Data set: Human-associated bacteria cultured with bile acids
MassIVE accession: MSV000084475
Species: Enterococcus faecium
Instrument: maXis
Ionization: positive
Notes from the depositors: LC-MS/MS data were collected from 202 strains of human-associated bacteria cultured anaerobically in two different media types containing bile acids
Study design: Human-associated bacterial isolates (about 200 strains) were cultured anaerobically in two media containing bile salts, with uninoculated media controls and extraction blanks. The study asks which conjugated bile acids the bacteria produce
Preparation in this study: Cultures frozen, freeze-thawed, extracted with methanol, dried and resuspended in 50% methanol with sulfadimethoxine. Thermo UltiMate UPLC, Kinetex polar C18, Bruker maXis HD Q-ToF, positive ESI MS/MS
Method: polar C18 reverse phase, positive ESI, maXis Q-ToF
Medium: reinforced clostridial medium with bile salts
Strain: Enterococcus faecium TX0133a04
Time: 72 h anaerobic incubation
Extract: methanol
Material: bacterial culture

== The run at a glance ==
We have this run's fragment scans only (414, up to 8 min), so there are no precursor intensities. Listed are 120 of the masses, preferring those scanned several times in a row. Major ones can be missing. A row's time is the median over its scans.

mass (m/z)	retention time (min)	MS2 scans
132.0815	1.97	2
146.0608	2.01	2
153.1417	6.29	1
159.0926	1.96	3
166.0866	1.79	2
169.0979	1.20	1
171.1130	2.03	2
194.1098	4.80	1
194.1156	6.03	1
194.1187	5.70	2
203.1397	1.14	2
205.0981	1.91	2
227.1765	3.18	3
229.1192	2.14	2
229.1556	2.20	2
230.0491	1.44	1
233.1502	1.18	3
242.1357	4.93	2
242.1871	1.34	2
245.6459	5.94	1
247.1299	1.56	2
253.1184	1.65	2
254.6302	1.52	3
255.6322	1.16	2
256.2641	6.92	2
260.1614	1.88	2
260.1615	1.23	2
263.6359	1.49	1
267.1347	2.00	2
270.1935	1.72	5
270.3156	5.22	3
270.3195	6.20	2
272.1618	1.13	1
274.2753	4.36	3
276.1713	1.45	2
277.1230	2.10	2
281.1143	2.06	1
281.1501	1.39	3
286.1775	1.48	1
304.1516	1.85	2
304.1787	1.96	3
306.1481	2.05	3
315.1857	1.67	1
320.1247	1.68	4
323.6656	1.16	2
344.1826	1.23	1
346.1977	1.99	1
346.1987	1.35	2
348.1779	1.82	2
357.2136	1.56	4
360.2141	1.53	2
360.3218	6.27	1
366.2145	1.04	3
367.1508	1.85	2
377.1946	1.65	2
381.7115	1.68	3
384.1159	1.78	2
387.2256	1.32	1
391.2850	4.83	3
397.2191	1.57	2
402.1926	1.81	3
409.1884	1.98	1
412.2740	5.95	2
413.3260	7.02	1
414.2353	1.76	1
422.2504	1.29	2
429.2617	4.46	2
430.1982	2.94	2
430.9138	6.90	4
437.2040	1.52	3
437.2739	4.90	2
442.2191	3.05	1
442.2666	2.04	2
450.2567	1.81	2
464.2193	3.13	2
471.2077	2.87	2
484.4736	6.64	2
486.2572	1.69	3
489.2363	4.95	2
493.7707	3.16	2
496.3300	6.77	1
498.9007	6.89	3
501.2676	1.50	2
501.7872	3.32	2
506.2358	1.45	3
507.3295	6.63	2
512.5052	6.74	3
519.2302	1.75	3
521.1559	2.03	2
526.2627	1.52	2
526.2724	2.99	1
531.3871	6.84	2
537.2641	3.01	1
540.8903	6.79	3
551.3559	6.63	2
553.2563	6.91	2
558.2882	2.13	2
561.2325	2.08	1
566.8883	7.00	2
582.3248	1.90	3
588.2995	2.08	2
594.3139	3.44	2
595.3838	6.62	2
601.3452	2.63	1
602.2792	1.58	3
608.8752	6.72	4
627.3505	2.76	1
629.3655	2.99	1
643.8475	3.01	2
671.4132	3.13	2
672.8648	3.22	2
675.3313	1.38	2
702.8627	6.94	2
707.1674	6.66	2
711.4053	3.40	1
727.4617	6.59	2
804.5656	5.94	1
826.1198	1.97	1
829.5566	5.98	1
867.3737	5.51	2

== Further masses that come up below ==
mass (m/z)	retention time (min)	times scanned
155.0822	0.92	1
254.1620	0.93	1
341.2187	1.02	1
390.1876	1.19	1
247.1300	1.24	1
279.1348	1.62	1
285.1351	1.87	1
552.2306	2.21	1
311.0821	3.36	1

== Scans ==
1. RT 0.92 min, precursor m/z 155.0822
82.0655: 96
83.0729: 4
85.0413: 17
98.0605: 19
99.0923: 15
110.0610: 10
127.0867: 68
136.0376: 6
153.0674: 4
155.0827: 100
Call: Precursor loses CO to 127.0867, CH3NO to 110.0610. Likely Cyclo-prolylglycine, O=C1NCC(=O)N2CCCC12 or a close isomer (C7H10N2O2, [M+H]+). (p = 0.80) Likely class: Carboxylic acids and derivatives.

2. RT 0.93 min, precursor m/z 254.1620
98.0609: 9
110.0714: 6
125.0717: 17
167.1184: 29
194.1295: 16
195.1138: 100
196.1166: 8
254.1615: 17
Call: Fragment formulas: 195.1138 C10H15N2O2+, 194.1295 C10H16N3O+, 167.1184 C9H15N2O+, 125.0717 C6H9N2O+, 110.0714 C5H8N3+, 98.0609 C5H8NO+. Tentatively Verpacamide A, NC(N)=NCCCC1NC(=O)C2CCCN2C1=O or a related isomer (C11H19N5O2, [M+H]+). (p = 0.58) Likely class: Carboxylic acids and derivatives.

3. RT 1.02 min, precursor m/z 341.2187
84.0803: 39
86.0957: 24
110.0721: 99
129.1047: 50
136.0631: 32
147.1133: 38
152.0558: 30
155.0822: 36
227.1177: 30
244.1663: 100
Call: Tentatively prolylprolyllysine, NCCCCC(NC(=O)C1CCCN1C(=O)C1CCCN1)C(=O)O or a related isomer (C16H28N4O4, [M+H]+). A better scan would help confirm this. (p = 0.69).
Possible structures for C16H28N4O4 [M+H]+ (probability): 0.32 prolylprolyllysine, NCCCCC(NC(=O)C1CCCN1C(=O)C1CCCN1)C(=O)O | 0.68 not listed

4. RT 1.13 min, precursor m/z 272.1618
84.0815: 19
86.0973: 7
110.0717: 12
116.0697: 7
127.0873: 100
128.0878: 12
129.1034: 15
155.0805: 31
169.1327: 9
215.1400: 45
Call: Tentatively Gly-Pro-Val, CC(C)C(NC(=O)C1CCCN1C(=O)CN)C(=O)O or a related isomer (C12H21N3O4, [M+H]+). (p = 0.63)

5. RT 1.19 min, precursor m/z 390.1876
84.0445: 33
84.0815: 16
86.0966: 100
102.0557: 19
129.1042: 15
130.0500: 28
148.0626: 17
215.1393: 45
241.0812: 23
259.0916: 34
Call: Tentatively Leu-Glu-Glu, CC(C)CC(N)C(=O)NC(CCC(=O)O)C(=O)NC(CCC(=O)O)C(=O)O or a related isomer (C16H27N3O8, [M+H]+). (p = 0.52). Likely class: Polypeptides.
Possible structures for C16H27N3O8 [M+H]+ (probability): 0.40 Leu-Glu-Glu, CC(C)CC(N)C(=O)NC(CCC(=O)O)C(=O)NC(CCC(=O)O)C(=O)O | 0.06 Ile-Glu-Glu, CCC(C)C(N)C(=O)NC(CCC(=O)O)C(=O)NC(CCC(=O)O)C(=O)O | 0.54 not listed

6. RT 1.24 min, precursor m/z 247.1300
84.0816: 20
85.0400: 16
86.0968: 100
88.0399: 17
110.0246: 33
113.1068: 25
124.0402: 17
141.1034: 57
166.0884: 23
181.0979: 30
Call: Assigned product ions: 181.0979 C9H13N2O2+, 110.0246 C5H4NO2+, 86.0968 C5H12N+. Tentatively aspartylleucine, CC(C)CC(NC(=O)C(N)CC(=O)O)C(=O)O or a related isomer (C10H18N2O5, [M+H]+). (p = 0.58) Likely class: Carboxylic acids and derivatives.

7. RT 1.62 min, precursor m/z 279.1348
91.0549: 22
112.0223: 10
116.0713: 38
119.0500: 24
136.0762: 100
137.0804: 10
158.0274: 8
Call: Diagnostic: 136.0762 tyrosine immonium. Tentative: tyrosyl-proline (C14H18N2O4, [M+H]+), NC(Cc1ccc(O)cc1)C(=O)N1CCCC1C(=O)O, or a close isomer. Compound class: Organic acids and derivatives / Carboxylic acids and derivatives.

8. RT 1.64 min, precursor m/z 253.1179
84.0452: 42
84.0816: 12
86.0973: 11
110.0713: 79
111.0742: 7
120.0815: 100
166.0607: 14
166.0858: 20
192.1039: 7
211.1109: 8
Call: Fragments: 166.0858 C9H12NO2+, 120.0815 C8H10N+, 84.0816 C5H10N+, 84.0452 C4H6NO+. Tentatively Ser-phe, NC(CO)C(=O)NC(Cc1ccccc1)C(=O)O or a related isomer (C12H16N2O4, [M+H]+). (p = 0.69). Likely class: Carboxylic acids and derivatives.
Possible structures for C12H16N2O4 [M+H]+ (probability): 0.27 Ser-phe, NC(CO)C(=O)NC(Cc1ccccc1)C(=O)O | 0.05 H-Phe-Ser-OH, NC(Cc1ccccc1)C(=O)NC(CO)C(=O)O | 0.68 not listed

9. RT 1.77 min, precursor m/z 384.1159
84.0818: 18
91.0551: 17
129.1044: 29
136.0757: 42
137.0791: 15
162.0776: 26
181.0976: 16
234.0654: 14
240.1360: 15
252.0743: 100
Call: Precursor loses C5H8O4 to 252.0743. Peaks explained: 162.0776 C7H8N5+, 136.0757 C8H10NO+. Likely S-N6-succinyladenosine, O=C(O)CC(Nc1ncnc2c1ncn2C1OC(CO)C(O)C1O)C(=O)O (C14H17N5O8, [M+H]+). (p = 0.77). Likely class: Purine nucleosides.
Possible structures for C14H17N5O8 [M+H]+ (probability): 0.77 S-N6-succinyladenosine, O=C(O)CC(Nc1ncnc2c1ncn2C1OC(CO)C(O)C1O)C(=O)O | 0.23 not listed

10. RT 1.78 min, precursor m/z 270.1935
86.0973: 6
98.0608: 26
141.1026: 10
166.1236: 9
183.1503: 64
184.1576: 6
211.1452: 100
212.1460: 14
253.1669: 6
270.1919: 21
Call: C12H24N5O2+; most likely C12H23N5O2 as [M+H]+. No structure assigned. (p = 0.97). Likely class: Carboxylic acids and derivatives.
Possible structures for C12H23N5O2 [M+H]+ (probability): 0.44 cyclo(L-Leu-Arg), CC(C)CC1NC(=O)C(CCCNC(=N)N)NC1=O | 0.07 CCC(C)C1NC(=O)C(CCCNC(=N)N)NC1=O (in silico) | 0.49 not listed

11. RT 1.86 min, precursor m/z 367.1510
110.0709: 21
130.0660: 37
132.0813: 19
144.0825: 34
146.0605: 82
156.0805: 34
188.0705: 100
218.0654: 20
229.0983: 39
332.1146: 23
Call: Fragments: 229.0983 C13H13N2O2+, 188.0705 C11H10NO2+, 146.0605 C9H8NO+, 130.0660 C9H8N+. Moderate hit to 1-beta-D-Glucopyranosyl-L-tryptophan, NC(Cc1cn(C2OC(CO)C(O)C(O)C2O)c2ccccc12)C(=O)O; C17H22N2O7 as [M+H]+. The formula is firmer than the structure. Belongs to Nucleoside and nucleotide analogues.

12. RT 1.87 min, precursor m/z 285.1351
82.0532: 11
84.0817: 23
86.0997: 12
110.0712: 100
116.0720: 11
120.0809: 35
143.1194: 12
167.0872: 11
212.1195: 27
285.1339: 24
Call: Tentatively CYCLO(-HIS-PHE), O=C1NC(Cc2cnc[nH]2)C(=O)NC1Cc1ccccc1 or a related isomer (C15H16N4O2, [M+H]+). (p = 0.58) Likely class: Carboxylic acids and derivatives.

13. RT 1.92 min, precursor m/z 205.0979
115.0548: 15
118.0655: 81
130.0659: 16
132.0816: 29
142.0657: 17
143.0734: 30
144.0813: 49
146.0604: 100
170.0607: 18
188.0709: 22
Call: [M+H]+, C11H12N2O2, NC(Cc1c[nH]c2ccccc12)C(=O)O, Tryptophan [level 2]. Compound class: Organoheterocyclic compounds > Indoles and derivatives.

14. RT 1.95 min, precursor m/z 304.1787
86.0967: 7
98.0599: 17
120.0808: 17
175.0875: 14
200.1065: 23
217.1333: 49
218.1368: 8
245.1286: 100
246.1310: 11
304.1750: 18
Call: Assigned ions: 245.1286 C14H17N2O2+, 217.1333 C13H17N2O+. Likely N=C(N)NCCCC1NC(=O)C(Cc2ccccc2)NC1=O or a close isomer (C15H21N5O2, [M+H]+). (p = 0.73) Likely class: Carboxylic acids and derivatives.

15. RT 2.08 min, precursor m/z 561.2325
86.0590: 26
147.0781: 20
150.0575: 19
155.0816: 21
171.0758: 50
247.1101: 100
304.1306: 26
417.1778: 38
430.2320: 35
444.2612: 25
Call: Tentatively phosphoramidon, CC(C)CC(NP(=O)(O)OC1OC(C)C(O)C(O)C1O)C(=O)NC(Cc1c[nH]c2ccccc12)C(=O)O or a related isomer (C23H34N3O10P, [M+NH4]+). A better scan would help confirm this. (p = 0.50)

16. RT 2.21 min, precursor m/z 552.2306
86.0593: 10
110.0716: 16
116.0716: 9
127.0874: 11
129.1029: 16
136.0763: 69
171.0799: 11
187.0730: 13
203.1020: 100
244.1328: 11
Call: Tentatively CC(NC(=O)C(N)CC(=O)O)C(=O)NC(Cc1ccc(O)cc1)C(=O)N1CCCC1C(=O)NC(CO)C(=O)O or a related isomer (C24H33N5O10, [M+H]+). (p = 0.51). Likely class: Polypeptides.
Possible structures for C24H33N5O10 [M+H]+ (probability): 0.07 CC(NC(=O)C(N)CC(=O)O)C(=O)NC(Cc1ccc(O)cc1)C(=O)N1CCCC1C(=O)NC(CO)C(=O)O | 0.03 NCC(=O)NC(CCC(=O)O)C(=O)NC(Cc1ccc(O)cc1)C(=O)N1CCCC1C(=O)NC(CO)C(=O)O (in silico) | 0.90 not listed

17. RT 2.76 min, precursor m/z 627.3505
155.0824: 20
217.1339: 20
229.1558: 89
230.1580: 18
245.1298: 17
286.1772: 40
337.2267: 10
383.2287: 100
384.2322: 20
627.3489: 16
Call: Likely Isoleucine, L-prolyl-phenylalanyl-prolylglycyl-prolyl-, CCC(C)C(NC(=O)C1CCCN1C(=O)CNC(=O)C1CCCN1C(=O)C(Cc1ccccc1)NC(=O)C1CCCN1)C(=O)O or a close isomer (C32H46N6O7, [M+H]+). (p = 0.70) Likely class: Polypeptides.

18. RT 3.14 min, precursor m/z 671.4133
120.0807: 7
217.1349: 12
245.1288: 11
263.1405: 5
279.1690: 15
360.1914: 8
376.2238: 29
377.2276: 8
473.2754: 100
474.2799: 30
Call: Tentatively CC(C)CC(NC(=O)C(Cc1ccccc1)NC(=O)C1CCCN1C(=O)C1CCCN1C(=O)C(NC(=O)C(N)C(C)C)C(C)C)C(=O)O or a related isomer (C35H54N6O7, [M+H]+). (p = 0.58) Likely class: Polypeptides.

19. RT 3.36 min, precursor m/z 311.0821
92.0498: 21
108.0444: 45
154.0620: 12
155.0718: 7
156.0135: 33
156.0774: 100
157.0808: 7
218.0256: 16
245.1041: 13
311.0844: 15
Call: Likely Sulfadimethoxine, COc1cc(NS(=O)(=O)c2ccc(N)cc2)nc(OC)n1 (C12H14N4O4S, [M+H]+). (p = 0.78). Likely class: Benzene and substituted derivatives.
Possible structures for C12H14N4O4S [M+H]+ (probability): 0.78 Sulfadimethoxine, COc1cc(NS(=O)(=O)c2ccc(N)cc2)nc(OC)n1 | 0.09 sulphamoprine, COc1cc(OC)nc(NS(=O)(=O)c2ccc(N)cc2)n1 | 0.05 Sulfadoxine, COc1ncnc(NS(=O)(=O)c2ccc(N)cc2)c1OC | 0.08 not listed

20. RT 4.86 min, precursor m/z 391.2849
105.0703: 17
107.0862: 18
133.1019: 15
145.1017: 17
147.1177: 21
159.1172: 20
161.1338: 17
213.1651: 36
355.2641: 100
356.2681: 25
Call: The precursor loses H4O2 (two waters) to 355.2641. cholic acid, C24H40O5, [M+H-H2O]+, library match (level 2). SMILES CC(CCC(=O)O)C1CCC2C3C(O)CC4CC(O)CCC4(C)C3CC(O)C12C Ambiguous: CC(CCC(=O)O)C1CCC2(O)C3C(O)CC4CC(O)CCC4(C)C3CCC12C fits too. Compound class: Steroids and steroid derivatives.

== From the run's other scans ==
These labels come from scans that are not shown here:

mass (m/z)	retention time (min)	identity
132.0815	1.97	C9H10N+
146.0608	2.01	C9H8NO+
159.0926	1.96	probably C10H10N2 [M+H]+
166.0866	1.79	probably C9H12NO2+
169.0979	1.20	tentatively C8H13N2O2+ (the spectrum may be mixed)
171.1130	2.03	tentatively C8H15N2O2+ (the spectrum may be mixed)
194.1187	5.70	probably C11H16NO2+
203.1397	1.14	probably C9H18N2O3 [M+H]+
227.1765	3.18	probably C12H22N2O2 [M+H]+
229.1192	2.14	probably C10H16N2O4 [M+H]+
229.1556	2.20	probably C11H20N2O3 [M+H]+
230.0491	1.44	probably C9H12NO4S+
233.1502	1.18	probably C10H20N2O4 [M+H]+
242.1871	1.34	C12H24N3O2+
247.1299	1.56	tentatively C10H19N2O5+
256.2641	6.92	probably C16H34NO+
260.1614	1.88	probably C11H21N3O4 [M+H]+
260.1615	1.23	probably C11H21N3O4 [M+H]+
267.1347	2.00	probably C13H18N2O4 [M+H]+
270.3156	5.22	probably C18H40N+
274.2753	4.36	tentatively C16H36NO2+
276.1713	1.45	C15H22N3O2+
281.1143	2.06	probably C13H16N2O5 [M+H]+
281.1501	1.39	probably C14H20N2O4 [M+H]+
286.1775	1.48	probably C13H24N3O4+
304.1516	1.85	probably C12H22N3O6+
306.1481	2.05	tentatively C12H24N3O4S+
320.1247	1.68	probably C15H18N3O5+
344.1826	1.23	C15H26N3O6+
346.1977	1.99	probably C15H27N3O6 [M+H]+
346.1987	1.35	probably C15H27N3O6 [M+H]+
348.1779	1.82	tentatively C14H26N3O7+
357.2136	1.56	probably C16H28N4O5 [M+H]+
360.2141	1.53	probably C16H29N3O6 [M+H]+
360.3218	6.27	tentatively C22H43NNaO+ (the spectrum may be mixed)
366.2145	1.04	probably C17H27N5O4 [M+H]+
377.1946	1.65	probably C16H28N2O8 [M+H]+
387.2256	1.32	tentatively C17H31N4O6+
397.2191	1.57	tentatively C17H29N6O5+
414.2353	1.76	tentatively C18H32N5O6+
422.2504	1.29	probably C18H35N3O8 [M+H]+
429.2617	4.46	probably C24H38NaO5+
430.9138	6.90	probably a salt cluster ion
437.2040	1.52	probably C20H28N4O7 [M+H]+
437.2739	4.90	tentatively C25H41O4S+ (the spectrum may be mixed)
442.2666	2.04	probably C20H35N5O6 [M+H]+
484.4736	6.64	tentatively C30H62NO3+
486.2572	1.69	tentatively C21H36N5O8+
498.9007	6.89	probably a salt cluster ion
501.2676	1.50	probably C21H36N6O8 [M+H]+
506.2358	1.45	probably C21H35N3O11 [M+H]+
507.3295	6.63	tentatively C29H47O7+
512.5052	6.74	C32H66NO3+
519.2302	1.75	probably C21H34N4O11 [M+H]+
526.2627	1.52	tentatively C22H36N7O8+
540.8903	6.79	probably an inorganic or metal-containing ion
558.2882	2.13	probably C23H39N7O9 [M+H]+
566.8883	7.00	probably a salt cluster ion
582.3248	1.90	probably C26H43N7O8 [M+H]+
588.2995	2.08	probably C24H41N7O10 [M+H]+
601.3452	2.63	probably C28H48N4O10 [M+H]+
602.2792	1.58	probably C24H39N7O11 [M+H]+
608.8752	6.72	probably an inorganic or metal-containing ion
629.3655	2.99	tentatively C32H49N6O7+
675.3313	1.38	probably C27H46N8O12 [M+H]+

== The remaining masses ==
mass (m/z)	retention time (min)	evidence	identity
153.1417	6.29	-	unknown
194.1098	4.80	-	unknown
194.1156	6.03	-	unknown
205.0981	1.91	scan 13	putatively Tryptophan, C11H12N2O2 [M+H]+
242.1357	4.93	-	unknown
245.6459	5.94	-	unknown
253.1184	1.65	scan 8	tentatively Ser-phe or an isomer, C12H16N2O4 [M+H]+
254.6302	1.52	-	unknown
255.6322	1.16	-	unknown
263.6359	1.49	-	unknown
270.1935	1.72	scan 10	probably C12H23N5O2 [M+H]+
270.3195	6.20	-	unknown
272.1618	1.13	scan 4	tentatively Gly-Pro-Val or an isomer, C12H21N3O4 [M+H]+
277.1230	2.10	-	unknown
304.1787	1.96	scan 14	likely N=C(N)NCCCC1NC(=O)C(Cc2ccccc2)NC1=O or an isomer, C15H21N5O2 [M+H]+
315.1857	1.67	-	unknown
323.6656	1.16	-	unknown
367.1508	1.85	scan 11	tentatively 1-beta-D-Glucopyranosyl-L-tryptophan or an isomer, C17H22N2O7 [M+H]+
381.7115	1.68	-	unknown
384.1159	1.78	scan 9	likely S-N6-succinyladenosine, C14H17N5O8 [M+H]+
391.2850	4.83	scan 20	putatively cholic acid or an isomer, C24H40O5 [M+H-H2O]+
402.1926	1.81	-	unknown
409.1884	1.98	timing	probably [2M+H]+ of the molecule that gives 205.0981 (putatively Tryptophan)
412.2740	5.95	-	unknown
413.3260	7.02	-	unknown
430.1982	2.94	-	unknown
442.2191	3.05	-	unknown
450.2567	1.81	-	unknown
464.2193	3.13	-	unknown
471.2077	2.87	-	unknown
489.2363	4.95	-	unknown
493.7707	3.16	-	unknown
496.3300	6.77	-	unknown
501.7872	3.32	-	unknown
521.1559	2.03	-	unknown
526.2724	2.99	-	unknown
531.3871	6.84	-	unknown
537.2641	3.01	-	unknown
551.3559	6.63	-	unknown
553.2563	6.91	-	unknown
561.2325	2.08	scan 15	tentatively phosphoramidon or an isomer, C23H34N3O10P [M+NH4]+
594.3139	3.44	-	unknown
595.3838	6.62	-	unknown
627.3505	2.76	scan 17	likely Isoleucine, L-prolyl-phenylalanyl-prolylglycyl-prolyl- or an isomer, C32H46N6O7 [M+H]+
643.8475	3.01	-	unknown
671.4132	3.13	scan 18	tentatively CC(C)CC(NC(=O)C(Cc1ccccc1)NC(=O)C1CCCN1C(=O)C1CCCN1C(=O)C(NC(=O)C(N)C(C)C)C(C)C)C(=O)O or an isomer, C35H54N6O7 [M+H]+
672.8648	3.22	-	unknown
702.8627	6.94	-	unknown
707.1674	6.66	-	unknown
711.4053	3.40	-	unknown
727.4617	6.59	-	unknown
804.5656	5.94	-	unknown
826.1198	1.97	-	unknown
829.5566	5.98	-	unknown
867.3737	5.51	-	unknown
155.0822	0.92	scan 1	likely Cyclo-prolylglycine or an isomer, C7H10N2O2 [M+H]+
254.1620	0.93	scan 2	tentatively Verpacamide A or an isomer, C11H19N5O2 [M+H]+
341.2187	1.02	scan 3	tentatively prolylprolyllysine or an isomer, C16H28N4O4 [M+H]+
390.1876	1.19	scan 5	tentatively Leu-Glu-Glu or an isomer, C16H27N3O8 [M+H]+
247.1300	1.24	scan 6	tentatively aspartylleucine or an isomer, C10H18N2O5 [M+H]+
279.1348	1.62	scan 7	tentatively tyrosyl-proline or an isomer, C14H18N2O4 [M+H]+
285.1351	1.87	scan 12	tentatively CYCLO(-HIS-PHE) or an isomer, C15H16N4O2 [M+H]+
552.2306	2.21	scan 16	tentatively CC(NC(=O)C(N)CC(=O)O)C(=O)NC(Cc1ccc(O)cc1)C(=O)N1CCCC1C(=O)NC(CO)C(=O)O or an isomer, C24H33N5O10 [M+H]+
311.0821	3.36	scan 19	likely Sulfadimethoxine, C12H14N4O4S [M+H]+, often an added standard

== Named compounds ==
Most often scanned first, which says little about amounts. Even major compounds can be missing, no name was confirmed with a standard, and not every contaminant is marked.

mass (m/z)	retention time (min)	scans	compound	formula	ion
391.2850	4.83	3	putatively cholic acid or an isomer	C24H40O5	[M+H-H2O]+
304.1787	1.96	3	likely N=C(N)NCCCC1NC(=O)C(Cc2ccccc2)NC1=O or an isomer	C15H21N5O2	[M+H]+
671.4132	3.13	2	tentatively CC(C)CC(NC(=O)C(Cc1ccccc1)NC(=O)C1CCCN1C(=O)C1CCCN1C(=O)C(NC(=O)C(N)C(C)C)C(C)C)C(=O)O or an isomer	C35H54N6O7	[M+H]+
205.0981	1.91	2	putatively Tryptophan	C11H12N2O2	[M+H]+
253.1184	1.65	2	tentatively Ser-phe or an isomer	C12H16N2O4	[M+H]+
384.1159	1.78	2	likely S-N6-succinyladenosine	C14H17N5O8	[M+H]+
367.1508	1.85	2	tentatively 1-beta-D-Glucopyranosyl-L-tryptophan or an isomer	C17H22N2O7	[M+H]+
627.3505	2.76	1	likely Isoleucine, L-prolyl-phenylalanyl-prolylglycyl-prolyl- or an isomer	C32H46N6O7	[M+H]+
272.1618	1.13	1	tentatively Gly-Pro-Val or an isomer	C12H21N3O4	[M+H]+
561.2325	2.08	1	tentatively phosphoramidon or an isomer	C23H34N3O10P	[M+NH4]+
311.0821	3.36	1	likely Sulfadimethoxine, often an added standard	C12H14N4O4S	[M+H]+
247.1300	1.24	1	tentatively aspartylleucine or an isomer	C10H18N2O5	[M+H]+
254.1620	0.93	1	tentatively Verpacamide A or an isomer	C11H19N5O2	[M+H]+
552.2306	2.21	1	tentatively CC(NC(=O)C(N)CC(=O)O)C(=O)NC(Cc1ccc(O)cc1)C(=O)N1CCCC1C(=O)NC(CO)C(=O)O or an isomer	C24H33N5O10	[M+H]+
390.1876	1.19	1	tentatively Leu-Glu-Glu or an isomer	C16H27N3O8	[M+H]+
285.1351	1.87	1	tentatively CYCLO(-HIS-PHE) or an isomer	C15H16N4O2	[M+H]+
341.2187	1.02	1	tentatively prolylprolyllysine or an isomer	C16H28N4O4	[M+H]+
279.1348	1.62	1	tentatively tyrosyl-proline or an isomer	C14H18N2O4	[M+H]+
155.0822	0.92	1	likely Cyclo-prolylglycine or an isomer	C7H10N2O2	[M+H]+